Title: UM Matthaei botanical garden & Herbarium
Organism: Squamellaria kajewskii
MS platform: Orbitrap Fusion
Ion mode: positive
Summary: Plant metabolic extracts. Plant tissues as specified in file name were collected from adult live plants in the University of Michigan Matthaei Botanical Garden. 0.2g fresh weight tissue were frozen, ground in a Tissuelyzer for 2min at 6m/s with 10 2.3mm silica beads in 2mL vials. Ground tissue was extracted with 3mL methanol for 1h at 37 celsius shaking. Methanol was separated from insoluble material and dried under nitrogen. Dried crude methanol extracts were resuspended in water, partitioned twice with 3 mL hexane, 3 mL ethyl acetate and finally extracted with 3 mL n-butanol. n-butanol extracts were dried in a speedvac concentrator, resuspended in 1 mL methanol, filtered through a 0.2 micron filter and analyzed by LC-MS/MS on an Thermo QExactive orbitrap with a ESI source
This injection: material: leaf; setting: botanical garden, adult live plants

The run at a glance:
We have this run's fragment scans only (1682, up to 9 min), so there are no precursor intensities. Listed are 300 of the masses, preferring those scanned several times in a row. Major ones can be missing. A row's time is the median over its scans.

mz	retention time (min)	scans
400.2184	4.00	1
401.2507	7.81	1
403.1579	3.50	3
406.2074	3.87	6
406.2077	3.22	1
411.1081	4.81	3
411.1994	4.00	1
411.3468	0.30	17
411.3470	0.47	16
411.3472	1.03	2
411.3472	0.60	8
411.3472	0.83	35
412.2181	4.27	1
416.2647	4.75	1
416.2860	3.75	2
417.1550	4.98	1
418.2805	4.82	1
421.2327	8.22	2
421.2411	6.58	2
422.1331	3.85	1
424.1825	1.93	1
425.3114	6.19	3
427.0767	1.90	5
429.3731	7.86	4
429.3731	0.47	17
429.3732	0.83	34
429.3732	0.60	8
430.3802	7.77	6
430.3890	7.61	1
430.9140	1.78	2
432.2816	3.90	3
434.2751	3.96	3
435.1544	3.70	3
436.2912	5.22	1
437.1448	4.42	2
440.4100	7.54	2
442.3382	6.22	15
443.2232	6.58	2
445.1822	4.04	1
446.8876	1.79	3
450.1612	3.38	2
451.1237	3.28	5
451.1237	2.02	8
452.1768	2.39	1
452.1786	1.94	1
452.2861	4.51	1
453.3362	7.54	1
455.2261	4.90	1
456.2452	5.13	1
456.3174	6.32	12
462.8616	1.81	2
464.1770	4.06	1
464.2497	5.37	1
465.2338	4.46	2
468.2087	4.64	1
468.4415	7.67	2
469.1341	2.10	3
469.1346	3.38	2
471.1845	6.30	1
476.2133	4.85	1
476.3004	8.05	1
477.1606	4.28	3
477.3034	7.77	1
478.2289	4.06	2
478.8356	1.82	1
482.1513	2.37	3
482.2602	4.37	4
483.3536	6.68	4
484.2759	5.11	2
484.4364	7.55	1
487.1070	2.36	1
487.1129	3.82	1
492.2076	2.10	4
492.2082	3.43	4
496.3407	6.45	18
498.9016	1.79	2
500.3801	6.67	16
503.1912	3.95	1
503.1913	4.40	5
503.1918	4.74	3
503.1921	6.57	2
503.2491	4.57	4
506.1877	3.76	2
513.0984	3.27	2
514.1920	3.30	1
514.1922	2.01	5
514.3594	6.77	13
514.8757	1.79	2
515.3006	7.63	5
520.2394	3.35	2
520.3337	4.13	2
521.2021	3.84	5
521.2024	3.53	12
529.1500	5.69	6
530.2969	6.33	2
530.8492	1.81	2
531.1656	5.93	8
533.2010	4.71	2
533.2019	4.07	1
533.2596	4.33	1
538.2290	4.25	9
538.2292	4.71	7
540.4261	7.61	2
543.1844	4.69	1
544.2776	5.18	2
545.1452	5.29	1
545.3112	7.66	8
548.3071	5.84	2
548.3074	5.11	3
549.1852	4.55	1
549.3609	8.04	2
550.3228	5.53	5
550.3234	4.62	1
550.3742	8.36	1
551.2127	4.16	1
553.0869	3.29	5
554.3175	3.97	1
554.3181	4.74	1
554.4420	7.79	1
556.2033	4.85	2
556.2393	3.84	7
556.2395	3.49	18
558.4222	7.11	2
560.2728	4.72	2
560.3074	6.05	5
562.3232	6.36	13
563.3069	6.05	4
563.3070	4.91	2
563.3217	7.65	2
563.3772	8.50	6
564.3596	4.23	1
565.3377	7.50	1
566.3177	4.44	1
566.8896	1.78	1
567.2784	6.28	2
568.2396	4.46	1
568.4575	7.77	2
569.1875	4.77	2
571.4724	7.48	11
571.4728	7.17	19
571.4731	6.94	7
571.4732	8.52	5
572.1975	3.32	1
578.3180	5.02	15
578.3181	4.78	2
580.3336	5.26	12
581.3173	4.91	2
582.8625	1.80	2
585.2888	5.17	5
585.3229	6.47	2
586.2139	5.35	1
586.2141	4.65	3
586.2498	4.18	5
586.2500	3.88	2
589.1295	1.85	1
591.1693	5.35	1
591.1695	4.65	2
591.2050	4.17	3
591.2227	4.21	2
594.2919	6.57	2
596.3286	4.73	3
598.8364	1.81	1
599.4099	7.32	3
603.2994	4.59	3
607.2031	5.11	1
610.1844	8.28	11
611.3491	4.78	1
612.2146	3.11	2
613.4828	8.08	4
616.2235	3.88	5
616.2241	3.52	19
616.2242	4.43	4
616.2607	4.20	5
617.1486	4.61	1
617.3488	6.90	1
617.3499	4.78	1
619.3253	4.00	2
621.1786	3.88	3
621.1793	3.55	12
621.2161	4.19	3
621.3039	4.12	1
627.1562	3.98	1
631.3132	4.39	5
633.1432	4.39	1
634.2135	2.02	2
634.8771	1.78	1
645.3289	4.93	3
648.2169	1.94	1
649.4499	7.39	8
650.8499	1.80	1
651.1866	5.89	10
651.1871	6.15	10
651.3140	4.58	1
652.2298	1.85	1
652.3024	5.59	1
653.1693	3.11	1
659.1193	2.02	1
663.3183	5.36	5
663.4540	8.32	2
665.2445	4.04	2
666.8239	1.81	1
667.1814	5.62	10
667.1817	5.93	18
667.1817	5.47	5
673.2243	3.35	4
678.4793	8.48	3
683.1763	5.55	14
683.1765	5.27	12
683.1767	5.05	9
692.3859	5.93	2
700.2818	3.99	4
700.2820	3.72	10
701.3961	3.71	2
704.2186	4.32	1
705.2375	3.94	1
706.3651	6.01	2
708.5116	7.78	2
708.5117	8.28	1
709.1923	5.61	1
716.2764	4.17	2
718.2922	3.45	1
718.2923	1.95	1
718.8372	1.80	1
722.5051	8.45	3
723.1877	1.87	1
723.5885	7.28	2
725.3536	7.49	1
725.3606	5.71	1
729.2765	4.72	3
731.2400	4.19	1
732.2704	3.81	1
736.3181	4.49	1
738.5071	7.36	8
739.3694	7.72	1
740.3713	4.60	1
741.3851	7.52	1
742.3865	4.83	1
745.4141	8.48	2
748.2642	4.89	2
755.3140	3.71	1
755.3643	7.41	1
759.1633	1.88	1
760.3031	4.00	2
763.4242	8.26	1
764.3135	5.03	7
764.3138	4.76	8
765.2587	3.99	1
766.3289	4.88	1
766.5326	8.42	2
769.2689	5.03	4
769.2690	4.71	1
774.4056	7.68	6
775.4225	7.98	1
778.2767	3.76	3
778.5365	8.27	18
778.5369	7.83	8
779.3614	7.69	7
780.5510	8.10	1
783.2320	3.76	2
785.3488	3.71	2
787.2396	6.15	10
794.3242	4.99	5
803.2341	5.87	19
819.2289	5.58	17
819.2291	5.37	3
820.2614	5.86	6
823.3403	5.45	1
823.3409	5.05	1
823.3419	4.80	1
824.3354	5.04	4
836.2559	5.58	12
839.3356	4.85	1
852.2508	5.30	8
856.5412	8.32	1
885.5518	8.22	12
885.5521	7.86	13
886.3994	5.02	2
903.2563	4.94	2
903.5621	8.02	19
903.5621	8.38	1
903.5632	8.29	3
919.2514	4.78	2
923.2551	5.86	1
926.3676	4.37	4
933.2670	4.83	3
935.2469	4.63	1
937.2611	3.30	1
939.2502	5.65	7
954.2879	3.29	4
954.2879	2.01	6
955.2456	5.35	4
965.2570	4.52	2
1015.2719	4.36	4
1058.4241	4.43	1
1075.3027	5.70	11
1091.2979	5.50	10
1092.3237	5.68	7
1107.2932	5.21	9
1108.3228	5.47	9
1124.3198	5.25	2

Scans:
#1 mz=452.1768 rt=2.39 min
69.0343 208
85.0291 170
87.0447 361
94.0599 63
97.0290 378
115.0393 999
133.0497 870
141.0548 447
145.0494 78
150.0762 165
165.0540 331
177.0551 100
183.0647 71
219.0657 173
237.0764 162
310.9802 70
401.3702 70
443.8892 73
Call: [M+NH4]+ of C18H26O12; a weak lead is COc1cc(OC2OC(COC3OCC(O)(CO)C3O)C(O)C(O)C2O)ccc1O or something close to it.
Peak assignments: 69.0343: C4H5O+; 85.0291: C4H5O2+; 87.0447: C4H7O2+; 97.0290: C5H5O2+; 115.0393: C5H7O3+; 133.0497: C5H9O4+; 141.0548: C7H9O3+; 145.0494: C6H9O4+; 150.0762: C5H12NO4+; 165.0540: C9H9O3+; 177.0551: C10H9O3+; 183.0647: C9H11O4+; 219.0657: C12H11O4+; 237.0764: C12H13O5+
Ranked candidates for C18H26O12 [M+NH4]+: COc1cc(OC2OC(COC3OCC(O)(CO)C3O)C(O)C(O)C2O)ccc1O: 32%; COc1cc(OC2OC(CO)C(O)C(O)C2OC2OCC(O)(CO)C2O)ccc1O: 5%; not listed: 63%

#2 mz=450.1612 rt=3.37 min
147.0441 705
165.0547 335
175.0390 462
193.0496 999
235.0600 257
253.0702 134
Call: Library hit: Asperulosidic acid; C18H24O12; [M+NH4]+; C(OC(C)=O)C1=CC(O)C2C(C(=O)O)=COC(OC3OC(CO)C(O)C(O)C3O)C12. Regioisomers cannot be ruled out by MS2. Class: Prenol lipids.
Peak assignments: 147.0441: C9H7O2+; 165.0547: C9H9O3+; 175.0390: C10H7O3+; 193.0496: C10H9O4+; 235.0600: C12H11O5+; 253.0702: C12H13O6+

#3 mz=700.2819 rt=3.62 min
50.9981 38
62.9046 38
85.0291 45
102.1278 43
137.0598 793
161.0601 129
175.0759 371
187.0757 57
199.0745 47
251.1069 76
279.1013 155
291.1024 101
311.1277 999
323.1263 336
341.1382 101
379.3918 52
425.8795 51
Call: [M+NH4]+ of C32H42O16; a weak lead is COc1cc(C2Oc3c(OC)cc(C=CCOC4OC(CO)C(O)C(O)C4O)cc3C2CO)ccc1OC1OC(CO)C(O)C(O)C1O or something close to it. Likely class: 2-arylbenzofuran flavonoids.
Peak assignments: 85.0291: C4H5O2+; 137.0598: C8H9O2+; 161.0601: C10H9O2+; 175.0759: C11H11O2+; 187.0757: C12H11O2+; 199.0745: C13H11O2+; 251.1069: C17H15O2+; 279.1013: C18H15O3+; 291.1024: C19H15O3+; 311.1277: C19H19O4+; 341.1382: C20H21O5+

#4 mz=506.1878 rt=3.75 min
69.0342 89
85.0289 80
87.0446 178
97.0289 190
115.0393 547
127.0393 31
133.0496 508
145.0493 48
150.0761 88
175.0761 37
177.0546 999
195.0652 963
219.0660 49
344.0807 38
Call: [M+NH4]+ of C21H28O13; probably COc1cc(C=CC(=O)O)ccc1OC1OC(CO)C(O)C(O)C1OC1OCC(O)(CO)C1O or a near isomer.
Peak assignments: 69.0342: C4H5O+; 85.0289: C4H5O2+; 87.0446: C4H7O2+; 97.0289: C5H5O2+; 115.0393: C5H7O3+; 133.0496: C5H9O4+; 145.0493: C6H9O4+; 150.0761: C5H12NO4+; 177.0546: C10H9O3+; 195.0652: C10H11O4+; 219.0660: C12H11O4+
Ranked candidates for C21H28O13 [M+NH4]+: COc1cc(C=CC(=O)O)ccc1OC1OC(CO)C(O)C(O)C1OC1OCC(O)(CO)C1O: 20%; not listed: 80%

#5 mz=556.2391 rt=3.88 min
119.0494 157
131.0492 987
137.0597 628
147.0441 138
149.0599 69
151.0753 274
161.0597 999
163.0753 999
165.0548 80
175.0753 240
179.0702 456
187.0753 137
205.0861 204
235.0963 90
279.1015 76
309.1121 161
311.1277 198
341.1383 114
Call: [M+NH4]+ of C26H34O12; a weak lead is COc1cc(C(OC2OC(CO)C(O)C(O)C2O)C(CO)Oc2ccc(C=CCO)cc2OC)ccc1O or something close to it.
Peak assignments: 119.0494: C8H7O+; 131.0492: C9H7O+; 137.0597: C8H9O2+; 147.0441: C9H7O2+; 149.0599: C9H9O2+; 151.0753: C9H11O2+; 161.0597: C10H9O2+; 163.0753: C10H11O2+; 165.0548: C9H9O3+; 175.0753: C11H11O2+; 179.0702: C10H11O3+; 187.0753: C12H11O2+; 205.0861: C12H13O3+; 235.0963: C13H15O4+; 279.1015: C18H15O3+

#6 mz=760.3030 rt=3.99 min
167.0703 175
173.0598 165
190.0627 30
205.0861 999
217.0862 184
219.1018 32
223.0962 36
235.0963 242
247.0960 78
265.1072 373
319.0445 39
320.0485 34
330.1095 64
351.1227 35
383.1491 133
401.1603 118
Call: Level 2: Eleutheroside E | C34H46O18 | [M+NH4]+ | COc1cc(C2OCC3C(c4cc(OC)c(OC5OC(CO)C(O)C(O)C5O)c(OC)c4)OCC23)cc(OC)c1OC1OC(CO)C(O)C(O)C1O Stereochemistry is not determined. Compound class: Lignan glycosides.
Peak assignments: 167.0703: C9H11O3+; 173.0598: C11H9O2+; 205.0861: C12H13O3+; 217.0862: C13H13O3+; 219.1018: C13H15O3+; 235.0963: C13H15O4+; 247.0960: C14H15O4+; 265.1072: C14H17O5+; 351.1227: C21H19O5+; 383.1491: C22H23O6+; 401.1603: C22H25O7+

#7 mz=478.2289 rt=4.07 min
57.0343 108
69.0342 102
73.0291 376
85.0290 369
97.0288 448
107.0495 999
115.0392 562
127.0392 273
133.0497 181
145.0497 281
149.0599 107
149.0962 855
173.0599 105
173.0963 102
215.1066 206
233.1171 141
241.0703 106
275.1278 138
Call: Level 2: 4-(4-Hydroxyphenyl)-2-butanyl 6-O-[(4xi)-alpha-L-threo-pentofuranosyl]-beta-D-glucopyranoside | C21H32O11 | [M+NH4]+ | CC(CCc1ccc(O)cc1)OC1OC(COC2OC(CO)C(O)C2O)C(O)C(O)C1O Alternative with the same formula: CC(CCc1ccc(O)cc1)OC1OC(COC2OCC(O)(CO)C2O)C(O)C(O)C1O. Belongs to Fatty Acyls.
Peak assignments: 69.0342: C4H5O+; 73.0291: C3H5O2+; 85.0290: C4H5O2+; 97.0288: C5H5O2+; 107.0495: C7H7O+; 115.0392: C5H7O3+; 127.0392: C6H7O3+; 133.0497: C5H9O4+; 145.0497: C6H9O4+; 149.0599: C9H9O2+; 149.0962: C10H13O+; 173.0599: C11H9O2+; 173.0963: C12H13O+; 215.1066: C14H15O2+; 233.1171: C14H17O3+; 241.0703: C11H13O6+

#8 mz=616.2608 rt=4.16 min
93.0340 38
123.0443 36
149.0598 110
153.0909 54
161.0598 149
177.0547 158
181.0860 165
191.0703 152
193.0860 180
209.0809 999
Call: [M+NH4]+ of C28H38O14; a weak lead is COc1cc(C=CCO)cc(OC)c1OC(CO)C(O)c1cc(OC)c(OC2OC(CO)C(O)C(O)C2O)c(OC)c1 or something close to it. Likely class: Lignan glycosides.
Peak assignments: 149.0598: C9H9O2+; 153.0909: C9H13O2+; 161.0598: C10H9O2+; 177.0547: C10H9O3+; 181.0860: C10H13O3+; 191.0703: C11H11O3+; 193.0860: C11H13O3+; 209.0809: C11H13O4+
Ranked candidates for C28H38O14 [M+NH4]+: COc1cc(C=CCO)cc(OC)c1OC(CO)C(O)c1cc(OC)c(OC2OC(CO)C(O)C(O)C2O)c(OC)c1: 11%; COc1cc(C(O)C(COC2OC(CO)C(O)C(O)C2O)Oc2c(OC)cc(C=CCO)cc2OC)cc(OC)c1O: 9%; COc1cc(C(O)C(CO)Oc2c(OC)cc(C=CCOC3OC(CO)C(O)C(O)C3O)cc2OC)cc(OC)c1O: 4%; COc1cc(C(O)C(COC2C(O)OC(CO)C(O)C2O)Oc2c(OC)cc(C=CCO)cc2OC)cc(OC)c1O: 3%; not listed: 73%

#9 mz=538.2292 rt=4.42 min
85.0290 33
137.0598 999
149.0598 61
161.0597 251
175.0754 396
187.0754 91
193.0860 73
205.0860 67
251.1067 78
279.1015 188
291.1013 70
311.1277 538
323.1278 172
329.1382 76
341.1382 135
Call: C26H32O11, seen as [M+NH4]+. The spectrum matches Dehydrodiconiferyl alcohol 4-O-beta-D-glucopyranoside, C1(c2ccc(OC3OC(CO)C(O)C(O)C3O)c(OC)c2)Oc2c(OC)cc(C=CCO)cc2C1CO (MSI level 2). Isomers are not excluded. (Phenylpropanoids and polyketides / 2-arylbenzofuran flavonoids).
Peak assignments: 85.0290: C4H5O2+; 137.0598: C8H9O2+; 149.0598: C9H9O2+; 161.0597: C10H9O2+; 175.0754: C11H11O2+; 187.0754: C12H11O2+; 193.0860: C11H13O3+; 205.0860: C12H13O3+; 251.1067: C17H15O2+; 279.1015: C18H15O3+; 291.1013: C19H15O3+; 311.1277: C19H19O4+; 329.1382: C19H21O5+; 341.1382: C20H21O5+

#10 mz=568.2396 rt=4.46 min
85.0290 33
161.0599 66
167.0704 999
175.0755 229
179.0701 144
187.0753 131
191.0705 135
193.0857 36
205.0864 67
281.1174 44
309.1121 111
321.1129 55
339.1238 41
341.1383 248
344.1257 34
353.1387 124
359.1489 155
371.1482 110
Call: [M+NH4]+ of C27H34O12; a weak lead is Scorzonoside, COc1cc(C2Oc3c(OC)cc(C=CCO)cc3C2CO)cc(OC)c1OC1OC(CO)C(O)C(O)C1O or something close to it. Likely class: 2-arylbenzofuran flavonoids.
Peak assignments: 161.0599: C10H9O2+; 167.0704: C9H11O3+; 175.0755: C11H11O2+; 179.0701: C10H11O3+; 187.0753: C12H11O2+; 191.0705: C11H11O3+; 205.0864: C12H13O3+; 281.1174: C18H17O3+; 309.1121: C19H17O4+; 341.1383: C20H21O5+; 359.1489: C20H23O6+; 371.1482: C21H23O6+
Ranked candidates for C27H34O12 [M+NH4]+: Scorzonoside, COc1cc(C2Oc3c(OC)cc(C=CCO)cc3C2CO)cc(OC)c1OC1OC(CO)C(O)C(O)C1O: 13%; COc1cc(C2Oc3c(OC)cc(C=CCO)cc3C2COC2OC(CO)C(O)C(O)C2O)cc(OC)c1O: 4%; not listed: 83%

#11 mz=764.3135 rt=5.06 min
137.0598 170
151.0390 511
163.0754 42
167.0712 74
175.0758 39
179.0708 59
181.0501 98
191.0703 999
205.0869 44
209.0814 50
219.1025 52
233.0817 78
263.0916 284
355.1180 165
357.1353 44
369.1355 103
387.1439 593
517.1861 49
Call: [M+NH4]+ of C37H46O16; a weak lead is COc1cc(C2OC(c3cc(OC)c(OC(CO)C(O)c4ccc(OC5OC(CO)C(O)C(O)C5O)c(OC)c4)c(OC)c3)C3COCC23)ccc1O or something close to it. Likely class: Lignan glycosides.
Peak assignments: 137.0598: C8H9O2+; 151.0390: C8H7O3+; 163.0754: C10H11O2+; 167.0712: C9H11O3+; 179.0708: C10H11O3+; 181.0501: C9H9O4+; 191.0703: C11H11O3+; 205.0869: C12H13O3+; 209.0814: C11H13O4+; 219.1025: C13H15O3+; 233.0817: C13H13O4+; 263.0916: C14H15O5+; 355.1180: C20H19O6+; 369.1355: C24H19NO3+•; 387.1439: C21H23O7+

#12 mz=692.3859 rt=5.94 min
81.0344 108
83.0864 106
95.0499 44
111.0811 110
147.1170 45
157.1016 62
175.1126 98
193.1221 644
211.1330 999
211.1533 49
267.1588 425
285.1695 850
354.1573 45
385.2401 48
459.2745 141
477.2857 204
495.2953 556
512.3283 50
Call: Probably MGDG 24:4;O4, C33H54O14, as [M+NH4]+.
Peak assignments: 81.0344: C5H5O+; 83.0864: C6H11+; 95.0499: C6H7O+; 111.0811: C7H11O+; 147.1170: C11H15+; 157.1016: C12H13+; 175.1126: C12H15O+; 193.1221: C12H17O2+; 211.1330: C12H19O3+; 267.1588: C15H23O4+; 285.1695: C15H25O5+; 495.2953: C27H43O8+

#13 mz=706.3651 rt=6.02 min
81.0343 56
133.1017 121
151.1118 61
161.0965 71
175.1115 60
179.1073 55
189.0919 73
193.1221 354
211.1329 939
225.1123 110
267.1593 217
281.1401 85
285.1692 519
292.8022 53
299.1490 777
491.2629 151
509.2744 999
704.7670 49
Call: Tentatively the lipid MGDG 24:5;O5 (C33H52O15, [M+NH4]+).
Peak assignments: 81.0343: C5H5O+; 133.1017: C10H13+; 151.1118: C10H15O+; 161.0965: C11H13O+; 175.1115: C12H15O+; 179.1073: C11H15O2+; 189.0919: C12H13O2+; 193.1221: C12H17O2+; 211.1329: C12H19O3+; 225.1123: C12H17O4+; 267.1593: C15H23O4+; 285.1692: C15H25O5+; 299.1490: C15H23O6+; 509.2744: C27H41O9+

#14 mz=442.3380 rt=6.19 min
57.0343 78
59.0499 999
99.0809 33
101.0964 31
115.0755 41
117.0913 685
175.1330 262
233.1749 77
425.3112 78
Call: [M+NH4]+ of C21H44O8, probably PPG (7), CC(O)COC(C)COC(C)COC(C)COC(C)COC(C)COC(C)CO. Likely class: Organooxygen compounds.
Peak assignments: 57.0343: C3H5O+; 59.0499: C3H7O+; 115.0755: C6H11O2+; 117.0913: C6H13O2+; 175.1330: C9H19O3+; 233.1749: C12H25O4+; 425.3112: C21H45O8+
Ranked candidates for C21H44O8 [M+NH4]+: PPG (7), CC(O)COC(C)COC(C)COC(C)COC(C)COC(C)COC(C)CO: 86%; CC(O)COCC(C)OCC(C)OCC(C)OCC(C)OCC(C)OCC(C)O: 3%; not listed: 11%

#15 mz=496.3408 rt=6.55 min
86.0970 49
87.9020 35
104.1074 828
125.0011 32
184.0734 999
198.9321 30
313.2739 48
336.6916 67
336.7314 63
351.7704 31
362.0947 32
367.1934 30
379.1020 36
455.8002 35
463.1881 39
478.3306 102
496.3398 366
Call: Lipid: LPC 16:0 (C24H50NO7P, [M+H]+).
Peak assignments: 86.0970: C5H12N+; 104.1074: C5H14NO+; 184.0734: C5H15NO4P+; 313.2739: C19H37O3+; 478.3306: C24H49NO6P+; 496.3398: C24H51NO7P+ precursor

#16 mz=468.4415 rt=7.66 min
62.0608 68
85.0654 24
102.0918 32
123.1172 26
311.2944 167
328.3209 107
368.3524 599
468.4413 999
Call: [M+H]+ of C29H57NO3; probably CCCCCCCCCCCCCCCCCC(=O)OCCN1C(C)(C)CC(O)CC1(C)C or a near isomer. Likely class: Fatty Acyls.
Peak assignments: 62.0608: C2H8NO+; 102.0918: C5H12NO+; 123.1172: C9H15+; 311.2944: C20H39O2+; 328.3209: C20H42NO2+; 368.3524: C23H46NO2+; 468.4413: C29H58NO3+ precursor

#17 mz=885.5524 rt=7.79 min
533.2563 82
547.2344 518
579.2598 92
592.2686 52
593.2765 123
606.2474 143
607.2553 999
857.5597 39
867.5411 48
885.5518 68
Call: [M+H]+ of C55H72N4O6; a weak lead is Pheophytin-b, C=Cc1c(C)c2cc3nc(c4c5[nH]c(cc6nc(cc1[nH]2)C(C=O)=C6CC)c(C)c5C(=O)C4C(=O)OC)C(CCC(=O)OCC=C(C)CCCC(C)CCCC(C)CCCC(C)C)C3C or something close to it. Likely class: Tetrapyrroles and derivatives. A better scan would help confirm this.
Peak assignments: 547.2344: C33H31N4O4+; 579.2598: C34H35N4O5+; 593.2765: C35H37N4O5+; 606.2474: C35H34N4O6+•; 607.2553: C35H35N4O6+; 867.5411: C55H71N4O5+; 885.5518: C55H73N4O6+ precursor

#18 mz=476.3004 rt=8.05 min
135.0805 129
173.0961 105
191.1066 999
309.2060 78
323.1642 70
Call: [M+NH4]+ of C27H38O6, probably CCCCOCCOCC(O)COc1ccc(C(C)(C)c2ccc(OCC3CO3)cc2)cc1. Likely class: Benzene and substituted derivatives.
Peak assignments: 135.0805: C9H11O+; 173.0961: C12H13O+; 191.1066: C12H15O2+ (*C(C)(C)c1ccc(OCC2CO2)cc1); 309.2060: C18H29O4+ (*C(C)(C)c1ccc(OCC(O)COCCOCCCC)cc1)
Ranked candidates for C27H38O6 [M+NH4]+: CCCCOCCOCC(O)COc1ccc(C(C)(C)c2ccc(OCC3CO3)cc2)cc1: 78%; not listed: 22%

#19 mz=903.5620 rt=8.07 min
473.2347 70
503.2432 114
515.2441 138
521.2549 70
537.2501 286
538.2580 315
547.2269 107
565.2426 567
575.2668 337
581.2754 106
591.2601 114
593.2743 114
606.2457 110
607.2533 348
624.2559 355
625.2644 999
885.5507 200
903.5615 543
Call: [M+H]+ of C55H74N4O7; a weak lead is C=Cc1c(C)c2cc3nc(c4c5nc(cc6[nH]c(cc1[nH]2)c(C)c6CC)C(C)=C5C(=O)OC4(O)C(=O)OC)C(CCC(=O)OCC=C(C)CCCC(C)CCCC(C)CCCC(C)C)C3C or something close to it. Likely class: Tetrapyrroles and derivatives.
Peak assignments: 473.2347: C31H29N4O+; 537.2501: C32H33N4O4+; 575.2668: C35H35N4O4+; 581.2754: C34H37N4O5+; 591.2601: C35H35N4O5+; 625.2644: C35H37N4O7+; 885.5507: C55H73N4O6+; 903.5615: C55H75N4O7+ precursor

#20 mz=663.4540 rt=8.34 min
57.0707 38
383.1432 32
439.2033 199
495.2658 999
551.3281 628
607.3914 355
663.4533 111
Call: C42H63O4P, seen as [M+H]+. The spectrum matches Tris(2,4-di-tert-butylphenyl)phosphate, CC(C)(C)c1ccc(OP(=O)(Oc2ccc(C(C)(C)C)cc2C(C)(C)C)Oc2ccc(C(C)(C)C)cc2C(C)(C)C)c(C(C)(C)C)c1 (MSI level 2). Compound class: Organic phosphoric acids and derivatives.
Peak assignments: 439.2033: C26H32O4P+; 495.2658: C30H40O4P+; 551.3281: C34H48O4P+; 607.3914: C38H56O4P+; 663.4533: C42H64O4P+ precursor

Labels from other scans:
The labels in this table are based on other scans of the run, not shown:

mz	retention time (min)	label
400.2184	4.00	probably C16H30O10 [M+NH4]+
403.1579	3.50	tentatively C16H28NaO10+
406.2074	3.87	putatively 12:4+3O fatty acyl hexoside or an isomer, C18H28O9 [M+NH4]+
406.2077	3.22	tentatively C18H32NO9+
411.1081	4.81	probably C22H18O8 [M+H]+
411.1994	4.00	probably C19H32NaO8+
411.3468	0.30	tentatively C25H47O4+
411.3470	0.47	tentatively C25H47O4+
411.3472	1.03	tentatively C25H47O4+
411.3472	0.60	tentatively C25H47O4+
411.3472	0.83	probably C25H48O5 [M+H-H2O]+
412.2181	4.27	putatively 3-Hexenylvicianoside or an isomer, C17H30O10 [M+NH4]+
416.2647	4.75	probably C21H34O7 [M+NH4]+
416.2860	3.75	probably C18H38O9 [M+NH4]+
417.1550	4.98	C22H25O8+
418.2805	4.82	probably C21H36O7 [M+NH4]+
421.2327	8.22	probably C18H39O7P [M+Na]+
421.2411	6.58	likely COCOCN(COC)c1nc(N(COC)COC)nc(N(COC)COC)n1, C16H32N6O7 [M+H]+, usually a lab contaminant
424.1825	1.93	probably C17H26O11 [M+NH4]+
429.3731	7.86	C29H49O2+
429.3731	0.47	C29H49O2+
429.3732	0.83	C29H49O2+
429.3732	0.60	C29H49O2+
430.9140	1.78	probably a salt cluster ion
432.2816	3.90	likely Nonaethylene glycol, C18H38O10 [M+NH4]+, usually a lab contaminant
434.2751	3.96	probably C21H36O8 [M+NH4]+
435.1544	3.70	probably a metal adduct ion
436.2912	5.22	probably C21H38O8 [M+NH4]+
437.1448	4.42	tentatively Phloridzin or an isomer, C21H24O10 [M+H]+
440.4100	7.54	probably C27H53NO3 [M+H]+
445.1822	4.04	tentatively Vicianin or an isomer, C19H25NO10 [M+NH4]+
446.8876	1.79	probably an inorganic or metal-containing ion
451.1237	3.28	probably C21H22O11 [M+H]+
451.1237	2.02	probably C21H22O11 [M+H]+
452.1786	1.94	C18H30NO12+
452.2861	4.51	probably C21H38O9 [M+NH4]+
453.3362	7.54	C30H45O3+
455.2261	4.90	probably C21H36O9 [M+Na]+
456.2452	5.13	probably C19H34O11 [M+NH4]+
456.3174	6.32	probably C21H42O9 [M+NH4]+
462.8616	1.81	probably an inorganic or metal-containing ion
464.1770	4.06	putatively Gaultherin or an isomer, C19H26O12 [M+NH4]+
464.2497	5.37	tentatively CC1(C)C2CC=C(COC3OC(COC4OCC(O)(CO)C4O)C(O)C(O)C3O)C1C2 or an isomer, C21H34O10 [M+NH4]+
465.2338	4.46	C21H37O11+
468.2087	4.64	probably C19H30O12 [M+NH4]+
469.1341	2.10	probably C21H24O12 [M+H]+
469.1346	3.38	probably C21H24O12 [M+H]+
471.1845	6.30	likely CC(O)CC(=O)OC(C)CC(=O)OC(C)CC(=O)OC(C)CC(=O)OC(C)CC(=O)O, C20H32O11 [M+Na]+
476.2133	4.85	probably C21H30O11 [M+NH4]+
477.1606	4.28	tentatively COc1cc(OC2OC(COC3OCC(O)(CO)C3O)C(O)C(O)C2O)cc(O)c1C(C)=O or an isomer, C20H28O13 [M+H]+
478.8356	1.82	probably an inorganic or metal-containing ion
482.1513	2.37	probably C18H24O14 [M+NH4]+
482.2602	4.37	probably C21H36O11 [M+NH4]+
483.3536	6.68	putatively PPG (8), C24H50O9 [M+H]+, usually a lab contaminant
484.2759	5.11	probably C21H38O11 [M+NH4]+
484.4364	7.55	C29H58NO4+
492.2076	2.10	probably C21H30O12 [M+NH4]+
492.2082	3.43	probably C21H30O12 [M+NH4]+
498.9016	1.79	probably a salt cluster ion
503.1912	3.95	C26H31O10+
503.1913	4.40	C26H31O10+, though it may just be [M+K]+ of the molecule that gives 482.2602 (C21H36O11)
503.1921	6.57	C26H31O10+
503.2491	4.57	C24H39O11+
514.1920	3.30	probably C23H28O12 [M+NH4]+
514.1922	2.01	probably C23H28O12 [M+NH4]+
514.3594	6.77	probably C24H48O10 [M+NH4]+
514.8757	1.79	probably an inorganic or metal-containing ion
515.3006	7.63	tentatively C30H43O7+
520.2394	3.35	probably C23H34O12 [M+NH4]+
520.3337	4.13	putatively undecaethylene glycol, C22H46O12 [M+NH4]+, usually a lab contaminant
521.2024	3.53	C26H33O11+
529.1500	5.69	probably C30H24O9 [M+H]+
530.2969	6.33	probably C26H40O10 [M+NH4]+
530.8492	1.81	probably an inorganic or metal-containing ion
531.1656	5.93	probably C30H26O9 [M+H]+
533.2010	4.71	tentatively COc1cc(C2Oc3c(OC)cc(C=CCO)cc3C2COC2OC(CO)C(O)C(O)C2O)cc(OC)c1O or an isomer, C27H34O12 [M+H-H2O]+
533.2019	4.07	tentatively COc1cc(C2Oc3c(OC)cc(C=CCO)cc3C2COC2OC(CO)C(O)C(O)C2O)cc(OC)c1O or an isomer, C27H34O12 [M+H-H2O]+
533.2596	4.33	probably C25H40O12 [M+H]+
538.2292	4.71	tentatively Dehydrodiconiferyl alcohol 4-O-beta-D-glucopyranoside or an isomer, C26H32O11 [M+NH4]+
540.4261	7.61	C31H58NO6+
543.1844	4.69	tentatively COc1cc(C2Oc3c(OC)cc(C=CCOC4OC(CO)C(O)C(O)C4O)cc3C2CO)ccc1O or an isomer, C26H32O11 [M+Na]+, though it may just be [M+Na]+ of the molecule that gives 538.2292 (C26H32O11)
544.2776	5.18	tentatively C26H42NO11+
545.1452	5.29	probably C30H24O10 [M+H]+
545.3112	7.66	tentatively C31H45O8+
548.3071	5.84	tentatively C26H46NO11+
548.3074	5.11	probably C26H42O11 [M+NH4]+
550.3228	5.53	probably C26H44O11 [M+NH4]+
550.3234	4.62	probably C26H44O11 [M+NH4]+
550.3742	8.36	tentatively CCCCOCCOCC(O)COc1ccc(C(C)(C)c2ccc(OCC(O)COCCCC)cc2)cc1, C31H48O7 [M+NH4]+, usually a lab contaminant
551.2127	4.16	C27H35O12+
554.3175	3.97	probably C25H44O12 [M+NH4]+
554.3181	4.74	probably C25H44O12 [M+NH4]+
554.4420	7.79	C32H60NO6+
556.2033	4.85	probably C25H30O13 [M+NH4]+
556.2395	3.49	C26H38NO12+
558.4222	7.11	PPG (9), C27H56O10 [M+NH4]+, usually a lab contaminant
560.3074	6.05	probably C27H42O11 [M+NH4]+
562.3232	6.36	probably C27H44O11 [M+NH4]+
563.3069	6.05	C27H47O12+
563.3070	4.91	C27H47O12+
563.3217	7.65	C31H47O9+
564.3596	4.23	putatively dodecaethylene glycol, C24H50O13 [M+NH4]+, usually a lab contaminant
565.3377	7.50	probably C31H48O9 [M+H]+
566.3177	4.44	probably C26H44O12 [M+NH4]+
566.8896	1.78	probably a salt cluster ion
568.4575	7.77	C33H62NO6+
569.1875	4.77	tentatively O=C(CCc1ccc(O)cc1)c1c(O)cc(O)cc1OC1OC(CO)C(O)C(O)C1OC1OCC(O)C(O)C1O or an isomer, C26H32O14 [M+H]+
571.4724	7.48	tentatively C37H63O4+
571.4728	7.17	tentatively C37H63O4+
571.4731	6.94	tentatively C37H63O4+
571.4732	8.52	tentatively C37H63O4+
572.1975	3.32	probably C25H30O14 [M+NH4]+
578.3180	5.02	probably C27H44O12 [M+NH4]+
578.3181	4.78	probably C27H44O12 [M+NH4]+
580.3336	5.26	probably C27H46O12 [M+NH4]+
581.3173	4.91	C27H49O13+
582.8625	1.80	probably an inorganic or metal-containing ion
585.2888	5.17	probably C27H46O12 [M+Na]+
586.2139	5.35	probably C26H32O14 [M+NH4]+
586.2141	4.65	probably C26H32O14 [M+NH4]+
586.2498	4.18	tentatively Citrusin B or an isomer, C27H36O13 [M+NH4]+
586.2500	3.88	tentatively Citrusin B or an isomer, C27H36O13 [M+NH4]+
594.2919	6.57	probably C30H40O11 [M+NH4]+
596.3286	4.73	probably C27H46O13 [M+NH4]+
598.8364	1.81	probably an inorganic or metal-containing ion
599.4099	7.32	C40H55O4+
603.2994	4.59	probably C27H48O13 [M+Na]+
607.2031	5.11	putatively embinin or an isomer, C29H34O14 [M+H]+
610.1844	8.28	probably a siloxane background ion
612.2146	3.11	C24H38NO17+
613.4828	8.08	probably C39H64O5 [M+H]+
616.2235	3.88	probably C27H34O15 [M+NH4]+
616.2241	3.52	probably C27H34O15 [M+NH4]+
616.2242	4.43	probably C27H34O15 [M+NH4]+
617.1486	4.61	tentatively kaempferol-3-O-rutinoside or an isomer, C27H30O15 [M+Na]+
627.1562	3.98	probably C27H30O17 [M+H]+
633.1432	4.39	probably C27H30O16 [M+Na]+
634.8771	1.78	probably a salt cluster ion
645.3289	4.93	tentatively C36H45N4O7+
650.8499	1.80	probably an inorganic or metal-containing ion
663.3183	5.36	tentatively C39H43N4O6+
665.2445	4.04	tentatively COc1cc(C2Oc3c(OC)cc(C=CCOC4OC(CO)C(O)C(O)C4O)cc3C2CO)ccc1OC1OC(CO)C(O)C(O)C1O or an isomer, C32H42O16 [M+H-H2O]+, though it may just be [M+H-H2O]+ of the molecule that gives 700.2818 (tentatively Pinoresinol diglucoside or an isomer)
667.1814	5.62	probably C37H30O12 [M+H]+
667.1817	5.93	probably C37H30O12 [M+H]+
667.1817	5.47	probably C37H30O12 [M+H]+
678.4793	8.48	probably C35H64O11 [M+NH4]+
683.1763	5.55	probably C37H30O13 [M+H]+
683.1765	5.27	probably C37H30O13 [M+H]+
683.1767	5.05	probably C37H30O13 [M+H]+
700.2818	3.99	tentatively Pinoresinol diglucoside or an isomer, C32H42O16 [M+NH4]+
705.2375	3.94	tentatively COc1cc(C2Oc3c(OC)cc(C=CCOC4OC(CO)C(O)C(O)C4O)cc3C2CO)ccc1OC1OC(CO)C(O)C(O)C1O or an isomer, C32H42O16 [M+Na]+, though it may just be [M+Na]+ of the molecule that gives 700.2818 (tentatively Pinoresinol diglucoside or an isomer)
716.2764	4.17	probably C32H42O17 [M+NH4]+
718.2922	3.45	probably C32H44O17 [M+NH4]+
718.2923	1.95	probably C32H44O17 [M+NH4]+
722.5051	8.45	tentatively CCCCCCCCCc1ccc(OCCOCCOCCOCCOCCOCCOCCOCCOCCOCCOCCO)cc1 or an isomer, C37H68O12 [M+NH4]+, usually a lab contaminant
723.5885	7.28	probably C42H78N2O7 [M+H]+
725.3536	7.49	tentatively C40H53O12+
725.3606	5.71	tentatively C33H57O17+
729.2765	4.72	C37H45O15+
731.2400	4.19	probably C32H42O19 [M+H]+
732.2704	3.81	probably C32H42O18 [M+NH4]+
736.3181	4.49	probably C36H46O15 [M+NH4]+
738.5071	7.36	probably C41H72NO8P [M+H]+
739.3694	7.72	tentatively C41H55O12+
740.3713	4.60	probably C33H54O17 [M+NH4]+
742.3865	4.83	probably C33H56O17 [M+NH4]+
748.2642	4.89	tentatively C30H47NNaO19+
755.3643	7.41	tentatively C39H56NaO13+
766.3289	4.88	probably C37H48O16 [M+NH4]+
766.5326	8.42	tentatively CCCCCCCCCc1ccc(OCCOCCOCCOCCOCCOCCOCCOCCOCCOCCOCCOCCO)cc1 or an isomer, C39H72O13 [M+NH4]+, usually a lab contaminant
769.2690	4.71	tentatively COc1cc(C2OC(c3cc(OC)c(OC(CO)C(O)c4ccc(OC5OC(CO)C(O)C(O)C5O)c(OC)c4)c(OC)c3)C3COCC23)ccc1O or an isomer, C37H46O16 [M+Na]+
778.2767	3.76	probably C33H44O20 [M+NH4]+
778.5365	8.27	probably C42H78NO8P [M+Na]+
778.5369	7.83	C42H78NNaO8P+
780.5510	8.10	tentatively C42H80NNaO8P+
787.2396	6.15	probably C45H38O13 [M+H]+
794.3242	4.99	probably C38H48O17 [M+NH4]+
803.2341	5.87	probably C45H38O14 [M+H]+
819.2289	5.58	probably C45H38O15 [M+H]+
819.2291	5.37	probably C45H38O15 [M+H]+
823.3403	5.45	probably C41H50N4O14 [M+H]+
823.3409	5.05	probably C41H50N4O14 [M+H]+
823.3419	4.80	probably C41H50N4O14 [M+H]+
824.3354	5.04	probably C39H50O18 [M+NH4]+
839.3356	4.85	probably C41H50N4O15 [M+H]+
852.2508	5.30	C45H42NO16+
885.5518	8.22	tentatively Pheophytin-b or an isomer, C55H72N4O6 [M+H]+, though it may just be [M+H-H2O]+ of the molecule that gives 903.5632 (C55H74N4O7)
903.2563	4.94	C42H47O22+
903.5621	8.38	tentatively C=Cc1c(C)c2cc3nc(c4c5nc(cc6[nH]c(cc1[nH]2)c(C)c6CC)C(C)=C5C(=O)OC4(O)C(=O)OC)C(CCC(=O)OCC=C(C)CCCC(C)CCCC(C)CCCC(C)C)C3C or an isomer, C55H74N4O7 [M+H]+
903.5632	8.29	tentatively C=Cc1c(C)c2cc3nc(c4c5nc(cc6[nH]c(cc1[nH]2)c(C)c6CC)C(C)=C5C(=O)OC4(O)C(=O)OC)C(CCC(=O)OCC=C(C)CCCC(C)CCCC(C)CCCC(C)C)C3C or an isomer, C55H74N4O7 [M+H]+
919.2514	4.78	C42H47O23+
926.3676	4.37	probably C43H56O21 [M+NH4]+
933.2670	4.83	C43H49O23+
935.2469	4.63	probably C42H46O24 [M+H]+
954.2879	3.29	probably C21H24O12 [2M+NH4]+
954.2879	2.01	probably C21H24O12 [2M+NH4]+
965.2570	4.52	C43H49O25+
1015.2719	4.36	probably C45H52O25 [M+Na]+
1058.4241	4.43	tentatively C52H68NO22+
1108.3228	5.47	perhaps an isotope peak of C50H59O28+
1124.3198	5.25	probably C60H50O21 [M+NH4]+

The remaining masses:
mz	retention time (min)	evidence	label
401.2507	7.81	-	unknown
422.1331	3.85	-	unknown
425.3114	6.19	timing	probably [M+H]+ of the molecule that gives 442.3382 (likely PPG (7)), usually a lab contaminant
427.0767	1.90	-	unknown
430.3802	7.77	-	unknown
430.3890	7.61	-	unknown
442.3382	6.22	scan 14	likely PPG (7), C21H44O8 [M+NH4]+, usually a lab contaminant
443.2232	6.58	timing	probably [M+Na]+ of the molecule that gives 421.2411 (likely COCOCN(COC)c1nc(N(COC)COC)nc(N(COC)COC)n1), usually a lab contaminant
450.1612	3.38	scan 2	putatively Asperulosidic acid or an isomer, C18H24O12 [M+NH4]+
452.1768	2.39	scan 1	tentatively COc1cc(OC2OC(COC3OCC(O)(CO)C3O)C(O)C(O)C2O)ccc1O or an isomer, C18H26O12 [M+NH4]+
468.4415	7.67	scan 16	likely CCCCCCCCCCCCCCCCCC(=O)OCCN1C(C)(C)CC(O)CC1(C)C or an isomer, C29H57NO3 [M+H]+, usually a lab contaminant
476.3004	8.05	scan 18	likely CCCCOCCOCC(O)COc1ccc(C(C)(C)c2ccc(OCC3CO3)cc2)cc1, C27H38O6 [M+NH4]+, usually a lab contaminant
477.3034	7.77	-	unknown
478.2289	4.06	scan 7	putatively 4-(4-Hydroxyphenyl)-2-butanyl 6-O-[(4xi)-alpha-L-threo-pentofuranosyl]-beta-D-glucopyranoside or an isomer, C21H32O11 [M+NH4]+
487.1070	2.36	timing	probably [M+Na]+ of the molecule that gives 482.1513 (C18H24O14)
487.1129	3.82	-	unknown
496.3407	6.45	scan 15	LPC 16:0, C24H50NO7P [M+H]+
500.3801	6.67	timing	probably [M+NH4]+ of the molecule that gives 483.3536 (putatively PPG (8)), usually a lab contaminant
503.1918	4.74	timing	probably [M+H-H2O]+ of the molecule that gives 538.2292 (C26H32O11)
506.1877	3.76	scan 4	likely COc1cc(C=CC(=O)O)ccc1OC1OC(CO)C(O)C(O)C1OC1OCC(O)(CO)C1O or an isomer, C21H28O13 [M+NH4]+
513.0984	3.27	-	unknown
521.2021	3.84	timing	probably [M+H-H2O]+ of the molecule that gives 556.2393 (C26H34O12)
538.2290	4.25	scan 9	putatively Dehydrodiconiferyl alcohol 4-O-beta-D-glucopyranoside or an isomer, C26H32O11 [M+NH4]+
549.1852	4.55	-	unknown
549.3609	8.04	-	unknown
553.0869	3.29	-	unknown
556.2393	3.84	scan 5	tentatively COc1cc(C(OC2OC(CO)C(O)C(O)C2O)C(CO)Oc2ccc(C=CCO)cc2OC)ccc1O or an isomer, C26H34O12 [M+NH4]+
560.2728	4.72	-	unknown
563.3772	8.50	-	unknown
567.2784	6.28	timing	probably [M+Na]+ of the molecule that gives 562.3232 (C27H44O11)
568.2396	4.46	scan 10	tentatively Scorzonoside or an isomer, C27H34O12 [M+NH4]+
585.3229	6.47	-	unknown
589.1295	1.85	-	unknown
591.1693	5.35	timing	probably [M+Na]+ of the molecule that gives 586.2139 (C26H32O14)
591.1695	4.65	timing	probably [M+Na]+ of the molecule that gives 586.2141 (C26H32O14)
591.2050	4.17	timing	probably [M+Na]+ of the molecule that gives 586.2498 (tentatively Citrusin B or an isomer)
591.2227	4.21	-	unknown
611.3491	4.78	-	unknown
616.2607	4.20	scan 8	tentatively COc1cc(C=CCO)cc(OC)c1OC(CO)C(O)c1cc(OC)c(OC2OC(CO)C(O)C(O)C2O)c(OC)c1 or an isomer, C28H38O14 [M+NH4]+
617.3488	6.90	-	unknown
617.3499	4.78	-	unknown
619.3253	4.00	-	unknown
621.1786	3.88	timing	probably [M+Na]+ of the molecule that gives 616.2235 (C27H34O15)
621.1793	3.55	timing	probably [M+Na]+ of the molecule that gives 616.2241 (C27H34O15)
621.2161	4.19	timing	probably [M+Na]+ of the molecule that gives 616.2607 (C28H38O14)
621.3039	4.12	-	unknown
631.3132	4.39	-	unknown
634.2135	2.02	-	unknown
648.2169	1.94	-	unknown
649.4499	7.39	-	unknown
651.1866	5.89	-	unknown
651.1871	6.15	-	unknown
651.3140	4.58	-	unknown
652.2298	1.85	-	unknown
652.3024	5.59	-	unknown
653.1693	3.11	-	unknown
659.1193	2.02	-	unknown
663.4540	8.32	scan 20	putatively Tris(2,4-di-tert-butylphenyl)phosphate, C42H63O4P [M+H]+, usually a lab contaminant
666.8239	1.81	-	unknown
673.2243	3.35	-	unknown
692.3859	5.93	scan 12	likely MGDG 24:4;O4, C33H54O14 [M+NH4]+
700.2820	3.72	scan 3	tentatively COc1cc(C2Oc3c(OC)cc(C=CCOC4OC(CO)C(O)C(O)C4O)cc3C2CO)ccc1OC1OC(CO)C(O)C(O)C1O or an isomer, C32H42O16 [M+NH4]+
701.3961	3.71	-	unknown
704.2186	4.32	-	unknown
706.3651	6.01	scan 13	tentatively MGDG 24:5;O5, C33H52O15 [M+NH4]+
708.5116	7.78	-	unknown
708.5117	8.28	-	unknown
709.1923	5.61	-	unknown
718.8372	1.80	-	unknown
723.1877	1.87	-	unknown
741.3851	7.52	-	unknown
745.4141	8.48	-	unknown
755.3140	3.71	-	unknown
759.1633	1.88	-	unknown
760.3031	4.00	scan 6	putatively Eleutheroside E or an isomer, C34H46O18 [M+NH4]+
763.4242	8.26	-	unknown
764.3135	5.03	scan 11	tentatively COc1cc(C2OC(c3cc(OC)c(OC(CO)C(O)c4ccc(OC5OC(CO)C(O)C(O)C5O)c(OC)c4)c(OC)c3)C3COCC23)ccc1O or an isomer, C37H46O16 [M+NH4]+
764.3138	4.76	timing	probably [M+NH4]+ of the molecule that gives 769.2690 (C37H46O16)
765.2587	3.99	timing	probably [M+Na]+ of the molecule that gives 760.3031 (putatively Eleutheroside E or an isomer)
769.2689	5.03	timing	probably [M+Na]+ of the molecule that gives 764.3135 (C37H46O16)
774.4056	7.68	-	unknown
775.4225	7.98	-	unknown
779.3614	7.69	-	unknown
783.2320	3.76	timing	probably [M+Na]+ of the molecule that gives 778.2767 (C33H44O20)
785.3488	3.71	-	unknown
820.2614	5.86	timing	probably [M+NH4]+ of the molecule that gives 803.2341 (C45H38O14)
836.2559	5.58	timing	probably [M+NH4]+ of the molecule that gives 819.2289 (C45H38O15)
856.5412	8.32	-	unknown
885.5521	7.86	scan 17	tentatively Pheophytin-b or an isomer, C55H72N4O6 [M+H]+
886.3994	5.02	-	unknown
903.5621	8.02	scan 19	tentatively C=Cc1c(C)c2cc3nc(c4c5nc(cc6[nH]c(cc1[nH]2)c(C)c6CC)C(C)=C5C(=O)OC4(O)C(=O)OC)C(CCC(=O)OCC=C(C)CCCC(C)CCCC(C)CCCC(C)C)C3C or an isomer, C55H74N4O7 [M+H]+
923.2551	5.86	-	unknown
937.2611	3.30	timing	probably [2M+H]+ of the molecule that gives 469.1346 (C21H24O12)
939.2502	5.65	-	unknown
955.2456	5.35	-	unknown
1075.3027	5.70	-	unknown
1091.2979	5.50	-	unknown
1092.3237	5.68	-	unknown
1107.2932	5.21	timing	probably [M+H]+ of the molecule that gives 1124.3198 (C60H50O21)

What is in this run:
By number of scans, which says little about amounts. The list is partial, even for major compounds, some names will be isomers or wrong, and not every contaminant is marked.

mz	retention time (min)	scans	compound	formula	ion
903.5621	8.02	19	tentatively C=Cc1c(C)c2cc3nc(c4c5nc(cc6[nH]c(cc1[nH]2)c(C)c6CC)C(C)=C5C(=O)OC4(O)C(=O)OC)C(CCC(=O)OCC=C(C)CCCC(C)CCCC(C)CCCC(C)C)C3C or an isomer	C55H74N4O7	[M+H]+
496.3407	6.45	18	LPC 16:0	C24H50NO7P	[M+H]+
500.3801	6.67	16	putatively PPG (8), usually a lab contaminant	C24H50O9	probably [M+NH4]+
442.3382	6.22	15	likely PPG (7), usually a lab contaminant	C21H44O8	[M+NH4]+
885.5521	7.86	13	tentatively Pheophytin-b or an isomer	C55H72N4O6	[M+H]+
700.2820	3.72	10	tentatively COc1cc(C2Oc3c(OC)cc(C=CCOC4OC(CO)C(O)C(O)C4O)cc3C2CO)ccc1OC1OC(CO)C(O)C(O)C1O or an isomer	C32H42O16	[M+NH4]+
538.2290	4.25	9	putatively Dehydrodiconiferyl alcohol 4-O-beta-D-glucopyranoside or an isomer	C26H32O11	[M+NH4]+
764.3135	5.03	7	tentatively COc1cc(C2OC(c3cc(OC)c(OC(CO)C(O)c4ccc(OC5OC(CO)C(O)C(O)C5O)c(OC)c4)c(OC)c3)C3COCC23)ccc1O or an isomer	C37H46O16	[M+NH4]+
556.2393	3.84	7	tentatively COc1cc(C(OC2OC(CO)C(O)C(O)C2O)C(CO)Oc2ccc(C=CCO)cc2OC)ccc1O or an isomer	C26H34O12	[M+NH4]+
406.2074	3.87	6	putatively 12:4+3O fatty acyl hexoside or an isomer	C18H28O9	[M+NH4]+
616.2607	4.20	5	tentatively COc1cc(C=CCO)cc(OC)c1OC(CO)C(O)c1cc(OC)c(OC2OC(CO)C(O)C(O)C2O)c(OC)c1 or an isomer	C28H38O14	[M+NH4]+
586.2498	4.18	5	tentatively Citrusin B or an isomer	C27H36O13	[M+NH4]+
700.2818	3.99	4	tentatively Pinoresinol diglucoside or an isomer	C32H42O16	[M+NH4]+
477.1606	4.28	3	tentatively COc1cc(OC2OC(COC3OCC(O)(CO)C3O)C(O)C(O)C2O)cc(O)c1C(C)=O or an isomer	C20H28O13	[M+H]+
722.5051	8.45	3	tentatively CCCCCCCCCc1ccc(OCCOCCOCCOCCOCCOCCOCCOCCOCCOCCOCCO)cc1 or an isomer, usually a lab contaminant	C37H68O12	[M+NH4]+
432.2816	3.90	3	likely Nonaethylene glycol, usually a lab contaminant	C18H38O10	[M+NH4]+
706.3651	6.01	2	tentatively MGDG 24:5;O5	C33H52O15	[M+NH4]+
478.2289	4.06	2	putatively 4-(4-Hydroxyphenyl)-2-butanyl 6-O-[(4xi)-alpha-L-threo-pentofuranosyl]-beta-D-glucopyranoside or an isomer	C21H32O11	[M+NH4]+
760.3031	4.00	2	putatively Eleutheroside E or an isomer	C34H46O18	[M+NH4]+
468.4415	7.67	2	likely CCCCCCCCCCCCCCCCCC(=O)OCCN1C(C)(C)CC(O)CC1(C)C or an isomer, usually a lab contaminant	C29H57NO3	[M+H]+
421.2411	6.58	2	likely COCOCN(COC)c1nc(N(COC)COC)nc(N(COC)COC)n1, usually a lab contaminant	C16H32N6O7	[M+H]+
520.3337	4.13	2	putatively undecaethylene glycol, usually a lab contaminant	C22H46O12	[M+NH4]+
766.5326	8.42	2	tentatively CCCCCCCCCc1ccc(OCCOCCOCCOCCOCCOCCOCCOCCOCCOCCOCCOCCO)cc1 or an isomer, usually a lab contaminant	C39H72O13	[M+NH4]+
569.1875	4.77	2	tentatively O=C(CCc1ccc(O)cc1)c1c(O)cc(O)cc1OC1OC(CO)C(O)C(O)C1OC1OCC(O)C(O)C1O or an isomer	C26H32O14	[M+H]+
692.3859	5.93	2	likely MGDG 24:4;O4	C33H54O14	[M+NH4]+
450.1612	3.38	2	putatively Asperulosidic acid or an isomer	C18H24O12	[M+NH4]+
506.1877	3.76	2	likely COc1cc(C=CC(=O)O)ccc1OC1OC(CO)C(O)C(O)C1OC1OCC(O)(CO)C1O or an isomer	C21H28O13	[M+NH4]+
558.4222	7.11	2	PPG (9), usually a lab contaminant	C27H56O10	[M+NH4]+
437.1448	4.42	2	tentatively Phloridzin or an isomer	C21H24O10	[M+H]+
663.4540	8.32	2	putatively Tris(2,4-di-tert-butylphenyl)phosphate, usually a lab contaminant	C42H63O4P	[M+H]+
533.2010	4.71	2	tentatively COc1cc(C2Oc3c(OC)cc(C=CCO)cc3C2COC2OC(CO)C(O)C(O)C2O)cc(OC)c1O or an isomer	C27H34O12	[M+H-H2O]+
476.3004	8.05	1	likely CCCCOCCOCC(O)COc1ccc(C(C)(C)c2ccc(OCC3CO3)cc2)cc1, usually a lab contaminant	C27H38O6	[M+NH4]+
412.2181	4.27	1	putatively 3-Hexenylvicianoside or an isomer	C17H30O10	[M+NH4]+
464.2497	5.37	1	tentatively CC1(C)C2CC=C(COC3OC(COC4OCC(O)(CO)C4O)C(O)C(O)C3O)C1C2 or an isomer	C21H34O10	[M+NH4]+
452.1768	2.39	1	tentatively COc1cc(OC2OC(COC3OCC(O)(CO)C3O)C(O)C(O)C2O)ccc1O or an isomer	C18H26O12	[M+NH4]+
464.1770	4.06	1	putatively Gaultherin or an isomer	C19H26O12	[M+NH4]+
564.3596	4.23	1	putatively dodecaethylene glycol, usually a lab contaminant	C24H50O13	[M+NH4]+
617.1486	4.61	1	tentatively kaempferol-3-O-rutinoside or an isomer	C27H30O15	[M+Na]+
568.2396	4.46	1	tentatively Scorzonoside or an isomer	C27H34O12	[M+NH4]+
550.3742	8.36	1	tentatively CCCCOCCOCC(O)COc1ccc(C(C)(C)c2ccc(OCC(O)COCCCC)cc2)cc1, usually a lab contaminant	C31H48O7	[M+NH4]+
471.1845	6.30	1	likely CC(O)CC(=O)OC(C)CC(=O)OC(C)CC(=O)OC(C)CC(=O)OC(C)CC(=O)O	C20H32O11	[M+Na]+
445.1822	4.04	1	tentatively Vicianin or an isomer	C19H25NO10	[M+NH4]+
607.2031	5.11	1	putatively embinin or an isomer	C29H34O14	[M+H]+